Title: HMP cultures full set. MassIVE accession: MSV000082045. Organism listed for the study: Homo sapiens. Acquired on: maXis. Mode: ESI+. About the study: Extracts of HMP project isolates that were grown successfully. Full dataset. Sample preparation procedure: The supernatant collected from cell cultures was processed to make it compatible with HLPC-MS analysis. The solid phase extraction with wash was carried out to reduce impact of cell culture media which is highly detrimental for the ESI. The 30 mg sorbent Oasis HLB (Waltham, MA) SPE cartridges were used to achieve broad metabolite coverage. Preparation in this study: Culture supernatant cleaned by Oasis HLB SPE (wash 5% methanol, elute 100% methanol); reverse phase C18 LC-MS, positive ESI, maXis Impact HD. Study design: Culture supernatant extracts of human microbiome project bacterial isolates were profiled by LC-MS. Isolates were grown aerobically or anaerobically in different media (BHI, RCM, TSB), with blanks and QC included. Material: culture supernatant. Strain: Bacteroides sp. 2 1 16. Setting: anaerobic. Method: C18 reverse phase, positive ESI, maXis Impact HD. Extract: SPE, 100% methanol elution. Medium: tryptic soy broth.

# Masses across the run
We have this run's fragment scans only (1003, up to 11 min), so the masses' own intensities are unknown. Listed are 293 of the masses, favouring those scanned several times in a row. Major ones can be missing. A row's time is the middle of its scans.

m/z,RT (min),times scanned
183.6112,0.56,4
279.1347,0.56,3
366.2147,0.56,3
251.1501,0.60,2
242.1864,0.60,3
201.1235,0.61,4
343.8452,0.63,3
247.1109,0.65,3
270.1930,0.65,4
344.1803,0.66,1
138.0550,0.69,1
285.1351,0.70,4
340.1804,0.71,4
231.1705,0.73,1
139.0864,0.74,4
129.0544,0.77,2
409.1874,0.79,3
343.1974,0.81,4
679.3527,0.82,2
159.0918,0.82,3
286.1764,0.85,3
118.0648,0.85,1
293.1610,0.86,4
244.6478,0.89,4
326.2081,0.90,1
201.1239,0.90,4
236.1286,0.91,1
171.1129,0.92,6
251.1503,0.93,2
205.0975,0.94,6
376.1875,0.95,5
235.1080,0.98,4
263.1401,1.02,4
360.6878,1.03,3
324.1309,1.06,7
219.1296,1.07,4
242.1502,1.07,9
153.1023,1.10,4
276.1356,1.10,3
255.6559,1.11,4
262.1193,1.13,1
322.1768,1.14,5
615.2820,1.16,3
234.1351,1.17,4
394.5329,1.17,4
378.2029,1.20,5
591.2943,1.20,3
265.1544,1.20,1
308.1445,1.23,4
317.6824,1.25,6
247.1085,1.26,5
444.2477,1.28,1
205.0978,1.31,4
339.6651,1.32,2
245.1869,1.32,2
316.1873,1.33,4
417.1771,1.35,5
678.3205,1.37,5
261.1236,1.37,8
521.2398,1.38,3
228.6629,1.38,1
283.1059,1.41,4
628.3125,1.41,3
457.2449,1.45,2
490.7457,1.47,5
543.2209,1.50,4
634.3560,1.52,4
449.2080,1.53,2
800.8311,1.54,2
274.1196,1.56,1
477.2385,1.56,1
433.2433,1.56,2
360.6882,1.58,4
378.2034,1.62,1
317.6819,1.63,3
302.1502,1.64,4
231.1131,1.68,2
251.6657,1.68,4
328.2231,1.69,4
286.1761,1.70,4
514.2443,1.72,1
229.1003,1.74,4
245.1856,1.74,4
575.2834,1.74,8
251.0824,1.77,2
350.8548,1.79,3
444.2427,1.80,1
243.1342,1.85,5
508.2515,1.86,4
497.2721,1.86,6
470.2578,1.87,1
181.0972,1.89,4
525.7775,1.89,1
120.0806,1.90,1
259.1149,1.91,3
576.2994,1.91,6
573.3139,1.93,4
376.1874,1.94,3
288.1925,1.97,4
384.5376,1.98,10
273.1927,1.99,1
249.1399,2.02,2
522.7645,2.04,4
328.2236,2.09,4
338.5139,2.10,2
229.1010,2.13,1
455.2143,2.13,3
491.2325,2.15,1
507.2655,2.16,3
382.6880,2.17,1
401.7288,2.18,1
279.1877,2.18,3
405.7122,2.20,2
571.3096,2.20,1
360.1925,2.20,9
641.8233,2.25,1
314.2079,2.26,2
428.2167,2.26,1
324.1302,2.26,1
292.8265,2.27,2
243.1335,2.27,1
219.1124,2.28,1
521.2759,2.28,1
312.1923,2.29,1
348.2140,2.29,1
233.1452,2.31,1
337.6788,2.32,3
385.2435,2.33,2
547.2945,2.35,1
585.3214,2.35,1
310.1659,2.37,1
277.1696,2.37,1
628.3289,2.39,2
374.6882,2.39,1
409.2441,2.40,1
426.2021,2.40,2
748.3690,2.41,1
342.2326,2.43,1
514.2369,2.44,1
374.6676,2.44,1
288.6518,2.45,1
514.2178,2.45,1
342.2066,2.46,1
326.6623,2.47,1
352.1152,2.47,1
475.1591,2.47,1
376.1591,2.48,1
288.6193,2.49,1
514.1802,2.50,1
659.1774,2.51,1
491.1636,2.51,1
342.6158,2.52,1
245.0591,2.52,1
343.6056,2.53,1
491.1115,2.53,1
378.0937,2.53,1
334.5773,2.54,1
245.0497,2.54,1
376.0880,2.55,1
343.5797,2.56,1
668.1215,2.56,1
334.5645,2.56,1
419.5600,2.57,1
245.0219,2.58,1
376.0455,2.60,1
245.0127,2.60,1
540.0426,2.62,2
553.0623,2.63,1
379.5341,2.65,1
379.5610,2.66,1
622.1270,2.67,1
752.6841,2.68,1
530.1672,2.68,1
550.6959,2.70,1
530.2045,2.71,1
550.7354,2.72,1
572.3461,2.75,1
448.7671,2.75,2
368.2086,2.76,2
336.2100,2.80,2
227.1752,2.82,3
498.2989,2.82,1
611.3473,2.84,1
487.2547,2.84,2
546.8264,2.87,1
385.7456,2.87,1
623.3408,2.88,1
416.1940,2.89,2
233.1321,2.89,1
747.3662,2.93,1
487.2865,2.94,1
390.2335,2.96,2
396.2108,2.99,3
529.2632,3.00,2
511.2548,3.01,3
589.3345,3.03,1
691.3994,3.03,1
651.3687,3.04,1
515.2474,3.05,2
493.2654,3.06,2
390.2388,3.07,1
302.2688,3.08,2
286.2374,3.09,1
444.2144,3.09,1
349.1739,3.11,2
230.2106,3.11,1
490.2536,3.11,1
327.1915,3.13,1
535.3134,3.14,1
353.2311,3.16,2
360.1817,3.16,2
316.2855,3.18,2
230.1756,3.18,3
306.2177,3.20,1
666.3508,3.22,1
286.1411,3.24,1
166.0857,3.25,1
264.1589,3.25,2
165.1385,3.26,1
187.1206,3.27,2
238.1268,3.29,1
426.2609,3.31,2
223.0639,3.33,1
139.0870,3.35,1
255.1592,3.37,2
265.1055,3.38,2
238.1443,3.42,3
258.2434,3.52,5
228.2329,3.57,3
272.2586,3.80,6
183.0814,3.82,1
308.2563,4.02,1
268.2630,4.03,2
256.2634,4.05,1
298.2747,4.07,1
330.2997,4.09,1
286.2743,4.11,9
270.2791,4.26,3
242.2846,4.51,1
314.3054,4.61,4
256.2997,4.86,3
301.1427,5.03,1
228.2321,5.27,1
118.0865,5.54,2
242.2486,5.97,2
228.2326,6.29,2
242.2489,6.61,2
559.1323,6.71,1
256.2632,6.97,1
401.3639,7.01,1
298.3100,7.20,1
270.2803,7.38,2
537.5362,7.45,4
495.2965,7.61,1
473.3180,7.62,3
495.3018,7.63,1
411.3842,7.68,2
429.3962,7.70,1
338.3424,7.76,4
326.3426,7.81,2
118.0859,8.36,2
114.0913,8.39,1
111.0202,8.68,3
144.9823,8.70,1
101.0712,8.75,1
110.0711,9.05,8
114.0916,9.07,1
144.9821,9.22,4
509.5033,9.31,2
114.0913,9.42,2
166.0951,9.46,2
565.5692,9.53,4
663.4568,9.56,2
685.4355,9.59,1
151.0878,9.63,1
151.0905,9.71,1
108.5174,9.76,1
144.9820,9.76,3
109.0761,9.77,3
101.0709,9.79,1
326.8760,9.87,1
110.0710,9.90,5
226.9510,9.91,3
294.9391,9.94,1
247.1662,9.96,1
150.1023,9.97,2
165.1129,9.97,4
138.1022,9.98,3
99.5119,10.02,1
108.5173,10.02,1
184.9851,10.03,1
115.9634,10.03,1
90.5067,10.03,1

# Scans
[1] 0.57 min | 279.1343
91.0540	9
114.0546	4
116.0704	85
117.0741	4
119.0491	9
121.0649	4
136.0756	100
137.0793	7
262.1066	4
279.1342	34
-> Level 2: tyrosyl-proline | C14H18N2O4 | [M+H]+ | NC(Cc1ccc(O)cc1)C(=O)N1CCCC1C(=O)O.
Assigned peaks:
  m/z 91.0540 C7H7+ benzyl/tropylium
  m/z 114.0546 C5H8NO2+ (piece *N1CCCC1C(=O)O)
  m/z 116.0704 C5H10NO2+ (piece *N1CCCC1C(=O)O)
  m/z 119.0491 C8H7O+
  m/z 121.0649 C8H9O+
  m/z 136.0756 C8H10NO+ tyrosine immonium
  m/z 262.1066 C14H16NO4+ (NH3 lost)
  m/z 279.1342 C14H19N2O4+ precursor

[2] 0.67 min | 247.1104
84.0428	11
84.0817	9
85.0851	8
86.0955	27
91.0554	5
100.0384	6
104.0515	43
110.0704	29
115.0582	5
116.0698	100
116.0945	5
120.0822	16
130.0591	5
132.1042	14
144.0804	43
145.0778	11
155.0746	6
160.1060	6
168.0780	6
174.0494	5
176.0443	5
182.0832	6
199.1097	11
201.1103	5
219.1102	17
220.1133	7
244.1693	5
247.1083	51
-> [M+H]+ of C10H18N2O3S; probably Methionylproline, CSCCC(N)C(=O)N1CCCC1C(=O)O or a near isomer. Confidence 0.71.
Assigned peaks:
  m/z 84.0817 C5H10N+
  m/z 86.0955 C5H12N+
  m/z 100.0384 C4H6NO2+
  m/z 104.0515 C4H10NS+
  m/z 115.0582 C6H11S+
  m/z 116.0698 C5H10NO2+
  m/z 144.0804 C10H10N+
  m/z 145.0778 C6H13N2S+
  m/z 182.0832 C6H16NO3S+ (C4H3N lost)
  m/z 247.1083 C10H19N2O3S+ precursor

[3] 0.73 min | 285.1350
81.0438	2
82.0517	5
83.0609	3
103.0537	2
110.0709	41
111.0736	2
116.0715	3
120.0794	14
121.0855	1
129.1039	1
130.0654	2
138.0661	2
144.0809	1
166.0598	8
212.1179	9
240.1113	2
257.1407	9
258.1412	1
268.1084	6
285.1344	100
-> Tentatively CYCLO(-HIS-PHE), O=C1NC(Cc2cnc[nH]2)C(=O)NC1Cc1ccccc1 or a related isomer (C15H16N4O2, [M+H]+). Confidence 0.69.
Assigned peaks:
  m/z 81.0438 C4H5N2+
  m/z 83.0609 C4H7N2+
  m/z 103.0537 C8H7+
  m/z 110.0709 C5H8N3+
  m/z 116.0715 C5H10NO2+
  m/z 120.0794 C8H10N+
  m/z 130.0654 C9H8N+
  m/z 138.0661 C6H8N3O+
  m/z 166.0598 C7H8N3O2+
  m/z 212.1179 C13H14N3+ (C2H3NO2 lost)
  m/z 240.1113 C14H14N3O+ (CH3NO lost)
  m/z 257.1407 C14H17N4O+ (CO lost)
  m/z 268.1084 C15H14N3O2+ (NH3 lost)
  m/z 285.1344 C15H17N4O2+ precursor

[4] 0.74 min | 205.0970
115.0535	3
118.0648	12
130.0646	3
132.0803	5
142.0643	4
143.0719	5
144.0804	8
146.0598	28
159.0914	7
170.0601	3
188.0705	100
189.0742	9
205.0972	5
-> C11H12N2O2, seen as [M+H]+. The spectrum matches Tryptophan, NC(Cc1c[nH]c2ccccc12)C(=O)O (MSI level 2). Could also be O=C(O)CNCc1c[nH]c2ccccc12.
Assigned peaks:
  m/z 115.0535 C9H7+ (C2H6N2O2 lost)
  m/z 118.0648 C8H8N+ (C3H5NO2 lost)
  m/z 130.0646 C9H8N+ (C2H5NO2 lost)
  m/z 132.0803 C9H10N+ (C2H3NO2 lost)
  m/z 142.0643 C10H8N+ (CH5NO2 lost)
  m/z 144.0804 C10H10N+ (CH3NO2 lost)
  m/z 146.0598 C9H8NO+ (C2H5NO lost)
  m/z 159.0914 C10H11N2+ (CH2O2 lost)
  m/z 170.0601 C11H8NO+ (H2O + NH3 lost)
  m/z 188.0705 C11H10NO2+ (NH3 lost)
  m/z 205.0972 C11H13N2O2+ precursor

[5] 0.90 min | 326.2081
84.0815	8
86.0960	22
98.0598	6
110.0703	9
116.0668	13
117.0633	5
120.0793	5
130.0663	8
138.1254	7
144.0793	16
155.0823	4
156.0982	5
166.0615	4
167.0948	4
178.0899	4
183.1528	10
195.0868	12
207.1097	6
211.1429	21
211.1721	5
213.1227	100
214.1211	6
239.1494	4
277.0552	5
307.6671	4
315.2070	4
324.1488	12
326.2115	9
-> Tentatively Ile-Pro-Pro, CCC(C)C(N)C(=O)N1CCCC1C(=O)N1CCCC1C(=O)O or a related isomer (C16H27N3O4, [M+H]+). Confidence 0.51.
Assigned peaks:
  m/z 84.0815 C5H10N+
  m/z 86.0960 C5H12N+
  m/z 98.0598 C5H8NO+
  m/z 110.0703 C5H8N3+
  m/z 120.0793 C8H10N+
  m/z 144.0793 C10H10N+
  m/z 211.1429 C11H19N2O2+
  m/z 213.1227 C10H17N2O3+
  m/z 214.1211 C14H16NO+

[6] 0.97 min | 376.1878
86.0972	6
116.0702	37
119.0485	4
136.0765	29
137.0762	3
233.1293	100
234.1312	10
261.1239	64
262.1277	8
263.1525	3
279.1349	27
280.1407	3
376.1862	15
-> [M+H]+ of C19H25N3O5; probably Pro-Tyr-Pro, O=C(NC(Cc1ccc(O)cc1)C(=O)N1CCCC1C(=O)O)C1CCCN1 or a near isomer. Confidence 0.73.
Assigned peaks:
  m/z 86.0972 C5H12N+
  m/z 116.0702 C5H10NO2+
  m/z 136.0765 C8H10NO+
  m/z 233.1293 C13H17N2O2+
  m/z 261.1239 C14H17N2O3+
  m/z 279.1349 C14H19N2O4+ (C5H7NO lost)
  m/z 376.1862 C19H26N3O5+ precursor

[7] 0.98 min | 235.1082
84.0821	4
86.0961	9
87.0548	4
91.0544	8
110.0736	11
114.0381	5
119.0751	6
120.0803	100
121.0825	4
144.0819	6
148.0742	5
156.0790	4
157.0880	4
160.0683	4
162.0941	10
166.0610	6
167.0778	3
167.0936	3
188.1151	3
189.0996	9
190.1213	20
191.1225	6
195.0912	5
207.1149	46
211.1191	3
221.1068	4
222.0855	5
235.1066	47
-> Tentatively CYCLO(-PHE-SER), O=C1NC(Cc2ccccc2)C(=O)NC1CO or a related isomer (C12H14N2O3, [M+H]+). Confidence 0.69. Likely class: Carboxylic acids and derivatives. This scan alone may not settle the call.
Assigned peaks:
  m/z 91.0544 C7H7+
  m/z 120.0803 C8H10N+
  m/z 148.0742 C9H10NO+ (C3H5NO2 lost)
  m/z 235.1066 C12H15N2O3+ precursor

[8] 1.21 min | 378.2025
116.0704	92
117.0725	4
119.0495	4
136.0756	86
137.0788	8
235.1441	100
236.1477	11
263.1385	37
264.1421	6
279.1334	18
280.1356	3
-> [M+H]+ of C19H27N3O5; probably Tyr-Val-Pro, CC(C)C(NC(=O)C(N)Cc1ccc(O)cc1)C(=O)N1CCCC1C(=O)O or a near isomer. Confidence 0.70. Likely class: Carboxylic acids and derivatives.
Assigned peaks:
  m/z 116.0704 C5H10NO2+
  m/z 136.0756 C8H10NO+
  m/z 235.1441 C13H19N2O2+
  m/z 263.1385 C14H19N2O3+
  m/z 279.1334 C14H19N2O4+ (C5H9NO lost)

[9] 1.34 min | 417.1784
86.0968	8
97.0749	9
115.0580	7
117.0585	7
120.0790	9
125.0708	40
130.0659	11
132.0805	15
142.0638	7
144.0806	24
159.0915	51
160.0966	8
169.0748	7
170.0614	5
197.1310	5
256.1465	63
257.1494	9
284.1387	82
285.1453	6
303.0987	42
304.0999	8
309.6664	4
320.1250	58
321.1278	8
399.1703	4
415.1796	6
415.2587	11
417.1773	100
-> [M+H]+ of C20H24N4O6; probably O=C(O)CC(NC(=O)C(Cc1c[nH]c2ccccc12)NC(=O)C1CCCN1)C(=O)O or a near isomer. Confidence 0.76.
Assigned peaks:
  m/z 86.0968 C5H12N+
  m/z 97.0749 C5H9N2+
  m/z 125.0708 C6H9N2O+
  m/z 130.0659 C9H8N+
  m/z 132.0805 C9H10N+
  m/z 142.0638 C10H8N+
  m/z 144.0806 C10H10N+
  m/z 159.0915 C10H11N2+
  m/z 169.0748 C11H9N2+
  m/z 197.1310 C15H17+
  m/z 256.1465 C17H20O2+•
  m/z 284.1387 C16H18N3O2+
  m/z 285.1453 C13H21N2O5+
  m/z 417.1773 C20H25N4O6+ precursor

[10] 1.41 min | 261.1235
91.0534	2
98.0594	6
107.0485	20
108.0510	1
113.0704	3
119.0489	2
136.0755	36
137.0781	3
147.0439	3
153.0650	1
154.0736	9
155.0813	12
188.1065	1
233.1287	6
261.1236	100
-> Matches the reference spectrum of cyclo(tyrosyl-prolyl). Formula C14H16N2O3, ion [M+H]+, structure O=C1C(Cc2ccc(O)cc2)N=C(O)C2CCCN12.
Assigned peaks:
  m/z 91.0534 C7H7+ benzyl/tropylium
  m/z 98.0594 C5H8NO+
  m/z 107.0485 C7H7O+ hydroxybenzyl
  m/z 113.0704 C5H9N2O+
  m/z 119.0489 C8H7O+
  m/z 136.0755 C8H10NO+ tyrosine immonium
  m/z 147.0439 C9H7O2+
  m/z 153.0650 C7H9N2O2+ (piece *C1N=C(O)C2CCCN2C1=O)
  m/z 154.0736 C7H10N2O2+•
  m/z 155.0813 C7H11N2O2+ (piece *C1N=C(O)C2CCCN2C1=O)
  m/z 188.1065 C12H14NO+ (C2H3NO2 lost)
  m/z 233.1287 C13H17N2O2+ (CO lost)
  m/z 261.1236 C14H17N2O3+ precursor

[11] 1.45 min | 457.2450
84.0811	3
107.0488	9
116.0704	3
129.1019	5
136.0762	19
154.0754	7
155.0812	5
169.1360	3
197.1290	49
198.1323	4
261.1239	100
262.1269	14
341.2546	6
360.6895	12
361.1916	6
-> Tentatively Mabetailiamide, CC(C)C1NC(=O)C2CCCN2C(=O)C(Cc2ccc(O)cc2)NC(=O)C2CCCN2C1=O or a related isomer (C24H32N4O5, [M+H]+). Confidence 0.58.
Assigned peaks:
  m/z 107.0488 C7H7O+
  m/z 129.1019 C6H13N2O+
  m/z 136.0762 C8H10NO+
  m/z 155.0812 C7H11N2O2+
  m/z 197.1290 C10H17N2O2+
  m/z 261.1239 C14H17N2O3+
  m/z 361.1916 C23H25N2O2+

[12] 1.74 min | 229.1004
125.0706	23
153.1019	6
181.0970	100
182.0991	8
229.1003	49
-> Tentatively cyclo(methionylpropyl), CSCCC1NC(=O)C2CCCN2C1=O or a related isomer (C10H16N2O2S, [M+H]+). Confidence 0.60.
Assigned peaks:
  m/z 125.0706 C6H9N2O+
  m/z 153.1019 C8H13N2O+ (C2H4OS lost)
  m/z 181.0970 C9H13N2O2+ (CH4S lost)
  m/z 229.1003 C10H17N2O2S+ precursor

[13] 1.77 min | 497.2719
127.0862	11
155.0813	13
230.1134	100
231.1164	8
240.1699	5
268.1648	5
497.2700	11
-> Tentatively CCC(C)C(NC(=O)C1CCCN1C(=O)CN)C(=O)N1CCCC1C(=O)NC(CC(N)=O)C(=O)O or a related isomer (C22H36N6O7, [M+H]+). Confidence 0.52. Likely class: Polypeptides.
Assigned peaks:
  m/z 127.0862 C6H11N2O+
  m/z 155.0813 C7H11N2O2+
  m/z 230.1134 C9H16N3O4+
  m/z 240.1699 C12H22N3O2+
  m/z 268.1648 C13H22N3O3+
  m/z 497.2700 C22H37N6O7+ precursor

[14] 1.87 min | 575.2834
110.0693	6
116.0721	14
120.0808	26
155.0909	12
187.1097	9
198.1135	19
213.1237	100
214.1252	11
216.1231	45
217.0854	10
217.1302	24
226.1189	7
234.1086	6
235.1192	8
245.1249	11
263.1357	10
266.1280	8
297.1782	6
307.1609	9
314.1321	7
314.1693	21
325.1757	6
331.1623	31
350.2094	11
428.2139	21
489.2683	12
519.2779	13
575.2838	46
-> Tentatively NC(=O)CCC(NC(=O)C1CCCN1C(=O)C1CCCN1C(=O)C(N)Cc1ccccc1)C(=O)NC(CO)C(=O)O or a related isomer (C27H38N6O8, [M+H]+). Confidence 0.68.
Assigned peaks:
  m/z 120.0808 C8H10N+
  m/z 198.1135 C13H14N2+•
  m/z 213.1237 C10H17N2O3+
  m/z 217.0854 C13H13O3+
  m/z 226.1189 C10H16N3O3+
  m/z 234.1086 C8H16N3O5+
  m/z 235.1192 C11H15N4O2+
  m/z 245.1249 C9H17N4O4+
  m/z 266.1280 C16H16N3O+
  m/z 307.1609 C11H23N4O6+
  m/z 314.1693 C14H24N3O5+
  m/z 350.2094 C23H28NO2+
  m/z 519.2779 C26H39N4O7+ (CN2O lost)
  m/z 575.2838 C27H39N6O8+ precursor

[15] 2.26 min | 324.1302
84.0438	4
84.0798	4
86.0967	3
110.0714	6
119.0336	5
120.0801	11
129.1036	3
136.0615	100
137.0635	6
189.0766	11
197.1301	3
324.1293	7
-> [M+H]+ of C13H17N5O5; probably CCOC1OC2C(CO)OC(n3cnc4c(N)ncnc43)C2O1 or a near isomer. Confidence 0.75.
Structure candidates for C13H17N5O5 [M+H]+, most likely first:
  CCOC1OC2C(CO)OC(n3cnc4c(N)ncnc43)C2O1 (0.18)
  CCC(=O)OC1C(O)C(CO)OC1n1cnc2c(N)ncnc21 (0.06)
  not listed (0.76)
Assigned peaks:
  m/z 110.0714 C5H8N3+
  m/z 119.0336 C4H7O4+
  m/z 120.0801 C8H10N+
  m/z 136.0615 C5H6N5+
  m/z 324.1293 C13H18N5O5+ precursor

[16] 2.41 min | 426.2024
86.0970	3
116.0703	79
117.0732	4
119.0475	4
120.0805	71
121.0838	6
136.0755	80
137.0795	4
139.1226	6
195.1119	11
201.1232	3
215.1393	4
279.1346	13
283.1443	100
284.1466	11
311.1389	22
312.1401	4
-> [M+H]+ of C23H27N3O5; probably Phe-Tyr-Pro, NC(Cc1ccccc1)C(=O)NC(Cc1ccc(O)cc1)C(=O)N1CCCC1C(=O)O or a near isomer. Confidence 0.74.
Assigned peaks:
  m/z 116.0703 C5H10NO2+
  m/z 120.0805 C8H10N+
  m/z 136.0755 C8H10NO+
  m/z 139.1226 C8H15N2+
  m/z 195.1119 C10H15N2O2+
  m/z 215.1393 C10H19N2O3+
  m/z 279.1346 C14H19N2O4+
  m/z 283.1443 C17H19N2O2+
  m/z 311.1389 C18H19N2O3+

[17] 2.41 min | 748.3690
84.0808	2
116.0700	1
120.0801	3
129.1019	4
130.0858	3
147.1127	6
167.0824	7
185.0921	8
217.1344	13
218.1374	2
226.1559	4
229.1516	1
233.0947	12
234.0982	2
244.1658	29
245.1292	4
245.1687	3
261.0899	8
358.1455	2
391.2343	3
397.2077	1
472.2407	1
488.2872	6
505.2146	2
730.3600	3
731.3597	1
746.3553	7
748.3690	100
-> [M+H]+ of C35H53N7O9S; probably CSCCC(NC(=O)C(N)CCC(=O)O)C(=O)N1CCCC1C(=O)NC(Cc1ccccc1)C(=O)N1CCCC1C(=O)NC(CCCCN)C(=O)O or a near isomer. Confidence 0.70.
Assigned peaks:
  m/z 84.0808 C5H10N+
  m/z 116.0700 C5H10NO2+
  m/z 120.0801 C8H10N+
  m/z 129.1019 C6H13N2O+
  m/z 130.0858 C6H12NO2+
  m/z 147.1127 C6H15N2O2+
  m/z 185.0921 C8H13N2O3+
  m/z 244.1658 C11H22N3O3+
  m/z 245.1292 C14H17N2O2+
  m/z 505.2146 C25H33N2O9+
  m/z 730.3600 C35H52N7O8S+ (H2O lost)
  m/z 748.3690 C35H54N7O9S+ precursor

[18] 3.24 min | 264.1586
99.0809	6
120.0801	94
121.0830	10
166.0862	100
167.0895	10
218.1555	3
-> [M+H]+ of Phe-C6:0 (C15H21NO3); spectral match. CCCCCC(=O)NC(Cc1ccccc1)C(=O)O.
Assigned peaks:
  m/z 99.0809 C6H11O+ (piece *C(=O)CCCCC)
  m/z 120.0801 C8H10N+ phenylalanine immonium
  m/z 166.0862 C9H12NO2+ (piece *NC(Cc1ccccc1)C(=O)O)

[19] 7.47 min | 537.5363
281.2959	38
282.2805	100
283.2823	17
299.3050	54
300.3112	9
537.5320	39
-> Tentatively N-[2-(hexadecanoylamino)ethyl]hexadecanamide, CCCCCCCCCCCCCCCC(=O)NCCNC(=O)CCCCCCCCCCCCCCC or a related isomer (C34H68N2O2, [M+H]+). Confidence 0.67.
Assigned peaks:
  m/z 281.2959 C18H37N2+
  m/z 282.2805 C18H36NO+
  m/z 299.3050 C18H39N2O+
  m/z 537.5320 C34H69N2O2+ precursor

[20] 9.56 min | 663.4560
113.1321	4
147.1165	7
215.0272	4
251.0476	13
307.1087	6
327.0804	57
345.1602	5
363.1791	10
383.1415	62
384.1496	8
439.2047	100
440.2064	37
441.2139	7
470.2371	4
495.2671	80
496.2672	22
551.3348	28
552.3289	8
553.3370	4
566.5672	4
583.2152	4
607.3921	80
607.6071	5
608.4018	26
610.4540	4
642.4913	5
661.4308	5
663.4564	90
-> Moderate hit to Tris(2,4-di-tert-butylphenyl)phosphate, O(c1ccc(C(C)(C)C)cc1C(C)(C)C)P(=O)(Oc1ccc(C(C)(C)C)cc1C(C)(C)C)Oc1ccc(C(C)(C)C)cc1C(C)(C)C; C42H63O4P as [M+H]+. The formula is firmer than the structure.
Assigned peaks:
  m/z 383.1415 C22H24O4P+
  m/z 439.2047 C26H32O4P+
  m/z 495.2671 C30H40O4P+
  m/z 607.3921 C38H56O4P+ (C4H8 lost)
  m/z 663.4564 C42H64O4P+ precursor

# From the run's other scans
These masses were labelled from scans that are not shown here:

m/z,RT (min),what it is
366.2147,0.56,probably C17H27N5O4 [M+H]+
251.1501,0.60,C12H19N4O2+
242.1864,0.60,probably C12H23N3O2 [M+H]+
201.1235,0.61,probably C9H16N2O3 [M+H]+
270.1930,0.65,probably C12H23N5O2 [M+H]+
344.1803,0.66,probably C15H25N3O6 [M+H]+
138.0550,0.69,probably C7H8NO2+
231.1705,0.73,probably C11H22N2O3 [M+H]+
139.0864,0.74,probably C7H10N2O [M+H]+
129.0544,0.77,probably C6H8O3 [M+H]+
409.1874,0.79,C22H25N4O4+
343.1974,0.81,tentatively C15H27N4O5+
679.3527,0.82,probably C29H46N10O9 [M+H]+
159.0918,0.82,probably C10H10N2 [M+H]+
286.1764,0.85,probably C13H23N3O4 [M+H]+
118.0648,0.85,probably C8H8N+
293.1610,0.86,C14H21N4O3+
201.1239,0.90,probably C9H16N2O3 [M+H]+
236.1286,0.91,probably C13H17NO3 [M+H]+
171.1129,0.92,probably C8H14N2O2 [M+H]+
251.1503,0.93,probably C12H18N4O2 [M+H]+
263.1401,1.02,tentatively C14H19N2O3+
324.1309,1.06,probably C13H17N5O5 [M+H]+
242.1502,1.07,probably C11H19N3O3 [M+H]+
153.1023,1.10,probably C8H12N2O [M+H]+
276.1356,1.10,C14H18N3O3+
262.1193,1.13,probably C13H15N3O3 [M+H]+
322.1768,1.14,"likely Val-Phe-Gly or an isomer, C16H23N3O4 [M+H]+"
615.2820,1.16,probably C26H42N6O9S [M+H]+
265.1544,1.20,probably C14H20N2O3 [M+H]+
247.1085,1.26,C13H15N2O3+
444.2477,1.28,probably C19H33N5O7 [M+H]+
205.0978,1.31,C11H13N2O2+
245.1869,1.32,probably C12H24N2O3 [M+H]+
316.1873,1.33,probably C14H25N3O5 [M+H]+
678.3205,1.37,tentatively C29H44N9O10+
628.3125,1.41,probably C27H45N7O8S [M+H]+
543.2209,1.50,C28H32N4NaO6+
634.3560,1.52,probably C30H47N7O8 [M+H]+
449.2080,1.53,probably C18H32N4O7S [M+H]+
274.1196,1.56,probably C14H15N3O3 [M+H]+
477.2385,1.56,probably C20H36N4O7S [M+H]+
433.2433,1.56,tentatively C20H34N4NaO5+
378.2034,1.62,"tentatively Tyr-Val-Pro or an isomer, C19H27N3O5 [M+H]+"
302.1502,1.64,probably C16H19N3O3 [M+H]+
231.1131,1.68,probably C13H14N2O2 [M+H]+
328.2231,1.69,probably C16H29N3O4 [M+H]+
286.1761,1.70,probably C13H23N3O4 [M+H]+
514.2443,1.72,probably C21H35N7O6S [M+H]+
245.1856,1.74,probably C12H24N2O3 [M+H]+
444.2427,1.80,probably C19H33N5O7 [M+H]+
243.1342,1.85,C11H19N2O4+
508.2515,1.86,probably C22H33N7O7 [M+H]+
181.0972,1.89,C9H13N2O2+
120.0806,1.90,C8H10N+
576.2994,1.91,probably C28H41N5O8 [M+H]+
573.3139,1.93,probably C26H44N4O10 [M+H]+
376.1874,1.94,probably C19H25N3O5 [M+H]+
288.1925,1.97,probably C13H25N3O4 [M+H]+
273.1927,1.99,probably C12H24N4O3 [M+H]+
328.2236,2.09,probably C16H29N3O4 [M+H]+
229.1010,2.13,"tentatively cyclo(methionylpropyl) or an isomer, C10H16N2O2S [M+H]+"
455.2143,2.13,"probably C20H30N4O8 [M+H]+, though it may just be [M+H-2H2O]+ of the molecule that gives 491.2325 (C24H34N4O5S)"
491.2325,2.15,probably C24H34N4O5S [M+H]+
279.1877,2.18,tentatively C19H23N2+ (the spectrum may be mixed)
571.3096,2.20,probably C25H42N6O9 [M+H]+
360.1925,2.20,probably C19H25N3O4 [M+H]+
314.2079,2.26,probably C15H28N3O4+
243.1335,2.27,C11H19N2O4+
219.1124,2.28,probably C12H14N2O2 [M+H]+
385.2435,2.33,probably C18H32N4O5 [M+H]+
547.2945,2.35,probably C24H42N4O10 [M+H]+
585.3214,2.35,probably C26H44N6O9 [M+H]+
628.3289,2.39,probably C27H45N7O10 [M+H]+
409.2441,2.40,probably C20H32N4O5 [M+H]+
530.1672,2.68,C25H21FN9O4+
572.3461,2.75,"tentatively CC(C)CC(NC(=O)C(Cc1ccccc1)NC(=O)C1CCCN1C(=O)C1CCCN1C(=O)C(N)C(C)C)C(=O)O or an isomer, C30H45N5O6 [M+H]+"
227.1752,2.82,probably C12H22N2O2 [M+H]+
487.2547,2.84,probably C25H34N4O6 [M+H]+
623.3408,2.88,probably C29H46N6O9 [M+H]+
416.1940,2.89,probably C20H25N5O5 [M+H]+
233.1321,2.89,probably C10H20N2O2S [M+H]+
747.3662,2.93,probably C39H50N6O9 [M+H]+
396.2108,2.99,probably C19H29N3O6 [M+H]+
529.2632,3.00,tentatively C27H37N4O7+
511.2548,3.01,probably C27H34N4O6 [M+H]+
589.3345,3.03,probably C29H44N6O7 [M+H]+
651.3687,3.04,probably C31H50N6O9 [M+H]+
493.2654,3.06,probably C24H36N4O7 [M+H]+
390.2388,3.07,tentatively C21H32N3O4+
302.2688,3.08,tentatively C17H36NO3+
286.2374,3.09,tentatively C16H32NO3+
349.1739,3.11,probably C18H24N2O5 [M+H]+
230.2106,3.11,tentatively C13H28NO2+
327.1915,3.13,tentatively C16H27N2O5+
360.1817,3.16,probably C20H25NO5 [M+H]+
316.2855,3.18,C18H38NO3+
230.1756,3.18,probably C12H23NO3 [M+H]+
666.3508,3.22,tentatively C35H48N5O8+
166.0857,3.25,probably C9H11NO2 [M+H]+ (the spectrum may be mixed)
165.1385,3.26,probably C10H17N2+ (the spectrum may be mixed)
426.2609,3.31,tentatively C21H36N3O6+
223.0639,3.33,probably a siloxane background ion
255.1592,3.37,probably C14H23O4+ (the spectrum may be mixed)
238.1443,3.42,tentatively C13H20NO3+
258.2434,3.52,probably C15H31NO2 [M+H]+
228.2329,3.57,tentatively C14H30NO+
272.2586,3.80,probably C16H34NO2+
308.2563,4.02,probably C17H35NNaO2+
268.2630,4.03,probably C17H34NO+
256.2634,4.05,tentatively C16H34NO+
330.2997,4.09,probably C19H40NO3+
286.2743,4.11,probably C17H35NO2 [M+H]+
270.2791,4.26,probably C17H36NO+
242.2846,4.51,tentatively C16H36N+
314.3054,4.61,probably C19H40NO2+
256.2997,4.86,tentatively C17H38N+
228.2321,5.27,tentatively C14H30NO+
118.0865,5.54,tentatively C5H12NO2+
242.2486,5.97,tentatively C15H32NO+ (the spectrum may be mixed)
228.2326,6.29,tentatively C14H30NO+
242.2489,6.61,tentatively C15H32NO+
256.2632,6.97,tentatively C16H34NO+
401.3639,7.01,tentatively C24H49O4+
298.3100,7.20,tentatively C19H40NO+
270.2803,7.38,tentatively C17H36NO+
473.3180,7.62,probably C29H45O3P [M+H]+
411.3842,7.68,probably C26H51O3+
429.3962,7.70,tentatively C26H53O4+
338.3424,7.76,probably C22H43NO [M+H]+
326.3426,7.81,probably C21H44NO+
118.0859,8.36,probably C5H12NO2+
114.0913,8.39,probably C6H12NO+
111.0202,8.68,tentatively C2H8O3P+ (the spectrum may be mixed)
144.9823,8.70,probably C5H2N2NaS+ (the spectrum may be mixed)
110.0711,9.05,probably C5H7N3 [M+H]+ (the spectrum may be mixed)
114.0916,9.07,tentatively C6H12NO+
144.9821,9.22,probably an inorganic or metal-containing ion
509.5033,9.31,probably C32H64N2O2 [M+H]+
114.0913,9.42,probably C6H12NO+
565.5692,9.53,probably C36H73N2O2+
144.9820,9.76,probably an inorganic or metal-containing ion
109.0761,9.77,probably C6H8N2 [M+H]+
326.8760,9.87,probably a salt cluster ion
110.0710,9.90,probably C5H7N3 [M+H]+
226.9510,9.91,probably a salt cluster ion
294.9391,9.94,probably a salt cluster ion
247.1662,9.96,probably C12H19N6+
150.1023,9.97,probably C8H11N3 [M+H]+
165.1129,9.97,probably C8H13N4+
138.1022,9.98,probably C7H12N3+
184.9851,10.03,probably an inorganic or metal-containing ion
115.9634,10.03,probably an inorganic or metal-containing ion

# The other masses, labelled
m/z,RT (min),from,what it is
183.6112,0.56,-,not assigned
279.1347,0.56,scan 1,"putatively tyrosyl-proline, C14H18N2O4 [M+H]+"
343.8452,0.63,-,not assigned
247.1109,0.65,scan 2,"likely Methionylproline or an isomer, C10H18N2O3S [M+H]+"
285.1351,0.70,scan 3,"tentatively CYCLO(-HIS-PHE) or an isomer, C15H16N4O2 [M+H]+"
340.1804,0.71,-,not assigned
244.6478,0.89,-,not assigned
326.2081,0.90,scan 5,"tentatively Ile-Pro-Pro or an isomer, C16H27N3O4 [M+H]+"
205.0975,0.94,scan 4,"putatively Tryptophan or an isomer, C11H12N2O2 [M+H]+"
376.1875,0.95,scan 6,"likely Pro-Tyr-Pro or an isomer, C19H25N3O5 [M+H]+"
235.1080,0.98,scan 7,"tentatively CYCLO(-PHE-SER) or an isomer, C12H14N2O3 [M+H]+"
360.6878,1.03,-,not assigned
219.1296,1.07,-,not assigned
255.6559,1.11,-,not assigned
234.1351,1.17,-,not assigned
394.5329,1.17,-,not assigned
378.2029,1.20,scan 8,"likely Tyr-Val-Pro or an isomer, C19H27N3O5 [M+H]+"
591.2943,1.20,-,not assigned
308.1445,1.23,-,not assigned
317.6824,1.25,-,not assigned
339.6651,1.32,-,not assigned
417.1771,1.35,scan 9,"likely O=C(O)CC(NC(=O)C(Cc1c[nH]c2ccccc12)NC(=O)C1CCCN1)C(=O)O or an isomer, C20H24N4O6 [M+H]+"
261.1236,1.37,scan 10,"putatively cyclo(tyrosyl-prolyl), C14H16N2O3 [M+H]+"
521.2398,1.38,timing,probably [2M+H]+ of the molecule that gives 261.1236 (putatively cyclo(tyrosyl-prolyl))
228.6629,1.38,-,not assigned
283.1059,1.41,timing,probably [M+Na]+ of the molecule that gives 261.1236 (putatively cyclo(tyrosyl-prolyl))
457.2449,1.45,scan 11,"tentatively Mabetailiamide or an isomer, C24H32N4O5 [M+H]+"
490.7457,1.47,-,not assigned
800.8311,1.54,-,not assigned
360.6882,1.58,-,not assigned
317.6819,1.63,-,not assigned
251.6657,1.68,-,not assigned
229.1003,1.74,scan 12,"tentatively cyclo(methionylpropyl) or an isomer, C10H16N2O2S [M+H]+"
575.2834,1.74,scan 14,"tentatively NC(=O)CCC(NC(=O)C1CCCN1C(=O)C1CCCN1C(=O)C(N)Cc1ccccc1)C(=O)NC(CO)C(=O)O or an isomer, C27H38N6O8 [M+H]+"
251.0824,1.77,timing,probably [M+Na]+ of the molecule that gives 229.1003 (tentatively cyclo(methionylpropyl) or an isomer)
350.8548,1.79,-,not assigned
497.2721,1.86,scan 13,"tentatively CCC(C)C(NC(=O)C1CCCN1C(=O)CN)C(=O)N1CCCC1C(=O)NC(CC(N)=O)C(=O)O or an isomer, C22H36N6O7 [M+H]+"
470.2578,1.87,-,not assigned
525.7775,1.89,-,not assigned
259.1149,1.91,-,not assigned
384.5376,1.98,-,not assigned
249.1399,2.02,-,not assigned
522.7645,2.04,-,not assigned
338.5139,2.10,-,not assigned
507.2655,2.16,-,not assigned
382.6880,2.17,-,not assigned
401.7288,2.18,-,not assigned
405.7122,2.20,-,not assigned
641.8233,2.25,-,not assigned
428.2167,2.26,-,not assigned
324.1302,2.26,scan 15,"likely CCOC1OC2C(CO)OC(n3cnc4c(N)ncnc43)C2O1 or an isomer, C13H17N5O5 [M+H]+"
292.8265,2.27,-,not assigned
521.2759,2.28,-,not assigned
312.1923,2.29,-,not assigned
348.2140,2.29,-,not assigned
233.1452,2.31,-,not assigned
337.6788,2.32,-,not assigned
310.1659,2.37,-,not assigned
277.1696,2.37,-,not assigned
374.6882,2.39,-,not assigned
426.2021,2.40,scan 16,"likely Phe-Tyr-Pro or an isomer, C23H27N3O5 [M+H]+"
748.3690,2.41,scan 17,"likely CSCCC(NC(=O)C(N)CCC(=O)O)C(=O)N1CCCC1C(=O)NC(Cc1ccccc1)C(=O)N1CCCC1C(=O)NC(CCCCN)C(=O)O or an isomer, C35H53N7O9S [M+H]+"
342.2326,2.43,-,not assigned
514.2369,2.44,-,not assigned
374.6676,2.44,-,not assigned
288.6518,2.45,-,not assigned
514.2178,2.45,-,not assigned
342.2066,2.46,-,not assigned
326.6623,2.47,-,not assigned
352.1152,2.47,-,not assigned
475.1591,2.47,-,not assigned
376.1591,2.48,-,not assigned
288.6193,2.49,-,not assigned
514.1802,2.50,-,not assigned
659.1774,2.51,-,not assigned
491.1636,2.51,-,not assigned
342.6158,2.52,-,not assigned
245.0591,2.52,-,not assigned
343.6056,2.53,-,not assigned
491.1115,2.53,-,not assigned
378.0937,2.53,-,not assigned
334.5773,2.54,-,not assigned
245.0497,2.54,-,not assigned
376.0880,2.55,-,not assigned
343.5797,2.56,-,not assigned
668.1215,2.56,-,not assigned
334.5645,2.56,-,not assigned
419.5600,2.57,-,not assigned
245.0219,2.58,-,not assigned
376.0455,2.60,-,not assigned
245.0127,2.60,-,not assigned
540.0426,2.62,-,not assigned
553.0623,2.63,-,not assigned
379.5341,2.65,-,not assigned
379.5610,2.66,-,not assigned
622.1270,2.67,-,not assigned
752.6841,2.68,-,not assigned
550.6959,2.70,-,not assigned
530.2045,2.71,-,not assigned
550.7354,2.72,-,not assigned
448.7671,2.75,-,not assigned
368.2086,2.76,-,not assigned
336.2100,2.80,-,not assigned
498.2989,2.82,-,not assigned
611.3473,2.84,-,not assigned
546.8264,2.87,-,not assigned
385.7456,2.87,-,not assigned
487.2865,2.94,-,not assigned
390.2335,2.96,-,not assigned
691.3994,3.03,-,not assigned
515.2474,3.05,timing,probably [M+Na]+ of the molecule that gives 493.2654 (C24H36N4O7)
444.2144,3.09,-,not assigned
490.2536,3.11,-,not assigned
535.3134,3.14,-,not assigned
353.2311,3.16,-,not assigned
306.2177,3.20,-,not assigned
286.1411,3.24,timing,probably [M+Na]+ of the molecule that gives 264.1589 (putatively Phe-C6:0)
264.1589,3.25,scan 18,"putatively Phe-C6:0, C15H21NO3 [M+H]+"
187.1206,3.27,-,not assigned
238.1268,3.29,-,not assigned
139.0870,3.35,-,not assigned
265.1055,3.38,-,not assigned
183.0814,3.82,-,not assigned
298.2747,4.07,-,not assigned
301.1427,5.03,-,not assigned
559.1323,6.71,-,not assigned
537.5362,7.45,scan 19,"tentatively N-[2-(hexadecanoylamino)ethyl]hexadecanamide or an isomer, C34H68N2O2 [M+H]+, usually a lab contaminant"
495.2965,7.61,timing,probably [M+Na]+ of the molecule that gives 473.3180 (C29H45O3P)
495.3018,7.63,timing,probably [M+Na]+ of the molecule that gives 473.3180 (C29H45O3P)
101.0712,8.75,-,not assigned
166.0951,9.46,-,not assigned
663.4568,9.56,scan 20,"tentatively Tris(2,4-di-tert-butylphenyl)phosphate or an isomer, C42H63O4P [M+H]+, usually a lab contaminant"
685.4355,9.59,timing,"probably [M+Na]+ of the molecule that gives 663.4568 (tentatively Tris(2,4-di-tert-butylphenyl)phosphate or an isomer), usually a lab contaminant"
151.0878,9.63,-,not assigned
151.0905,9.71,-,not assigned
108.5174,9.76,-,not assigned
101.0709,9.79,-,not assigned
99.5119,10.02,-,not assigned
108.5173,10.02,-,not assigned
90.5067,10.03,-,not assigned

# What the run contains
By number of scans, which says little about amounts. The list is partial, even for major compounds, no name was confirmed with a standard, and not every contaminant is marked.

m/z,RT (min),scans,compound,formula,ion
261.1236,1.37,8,putatively cyclo(tyrosyl-prolyl),C14H16N2O3,[M+H]+
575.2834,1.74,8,tentatively NC(=O)CCC(NC(=O)C1CCCN1C(=O)C1CCCN1C(=O)C(N)Cc1ccccc1)C(=O)NC(CO)C(=O)O or an isomer,C27H38N6O8,[M+H]+
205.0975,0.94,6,putatively Tryptophan or an isomer,C11H12N2O2,[M+H]+
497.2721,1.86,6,tentatively CCC(C)C(NC(=O)C1CCCN1C(=O)CN)C(=O)N1CCCC1C(=O)NC(CC(N)=O)C(=O)O or an isomer,C22H36N6O7,[M+H]+
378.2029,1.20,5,likely Tyr-Val-Pro or an isomer,C19H27N3O5,[M+H]+
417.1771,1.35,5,likely O=C(O)CC(NC(=O)C(Cc1c[nH]c2ccccc12)NC(=O)C1CCCN1)C(=O)O or an isomer,C20H24N4O6,[M+H]+
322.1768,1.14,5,likely Val-Phe-Gly or an isomer,C16H23N3O4,[M+H]+
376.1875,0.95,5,likely Pro-Tyr-Pro or an isomer,C19H25N3O5,[M+H]+
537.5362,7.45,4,"tentatively N-[2-(hexadecanoylamino)ethyl]hexadecanamide or an isomer, usually a lab contaminant",C34H68N2O2,[M+H]+
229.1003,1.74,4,tentatively cyclo(methionylpropyl) or an isomer,C10H16N2O2S,[M+H]+
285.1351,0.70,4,tentatively CYCLO(-HIS-PHE) or an isomer,C15H16N4O2,[M+H]+
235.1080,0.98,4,tentatively CYCLO(-PHE-SER) or an isomer,C12H14N2O3,[M+H]+
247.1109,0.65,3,likely Methionylproline or an isomer,C10H18N2O3S,[M+H]+
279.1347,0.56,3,putatively tyrosyl-proline,C14H18N2O4,[M+H]+
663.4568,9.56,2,"tentatively Tris(2,4-di-tert-butylphenyl)phosphate or an isomer, usually a lab contaminant",C42H63O4P,[M+H]+
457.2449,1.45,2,tentatively Mabetailiamide or an isomer,C24H32N4O5,[M+H]+
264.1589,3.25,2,putatively Phe-C6:0,C15H21NO3,[M+H]+
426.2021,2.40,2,likely Phe-Tyr-Pro or an isomer,C23H27N3O5,[M+H]+
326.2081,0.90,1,tentatively Ile-Pro-Pro or an isomer,C16H27N3O4,[M+H]+
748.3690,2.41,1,likely CSCCC(NC(=O)C(N)CCC(=O)O)C(=O)N1CCCC1C(=O)NC(Cc1ccccc1)C(=O)N1CCCC1C(=O)NC(CCCCN)C(=O)O or an isomer,C35H53N7O9S,[M+H]+
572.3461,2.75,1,tentatively CC(C)CC(NC(=O)C(Cc1ccccc1)NC(=O)C1CCCN1C(=O)C1CCCN1C(=O)C(N)C(C)C)C(=O)O or an isomer,C30H45N5O6,[M+H]+
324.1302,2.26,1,likely CCOC1OC2C(CO)OC(n3cnc4c(N)ncnc43)C2O1 or an isomer,C13H17N5O5,[M+H]+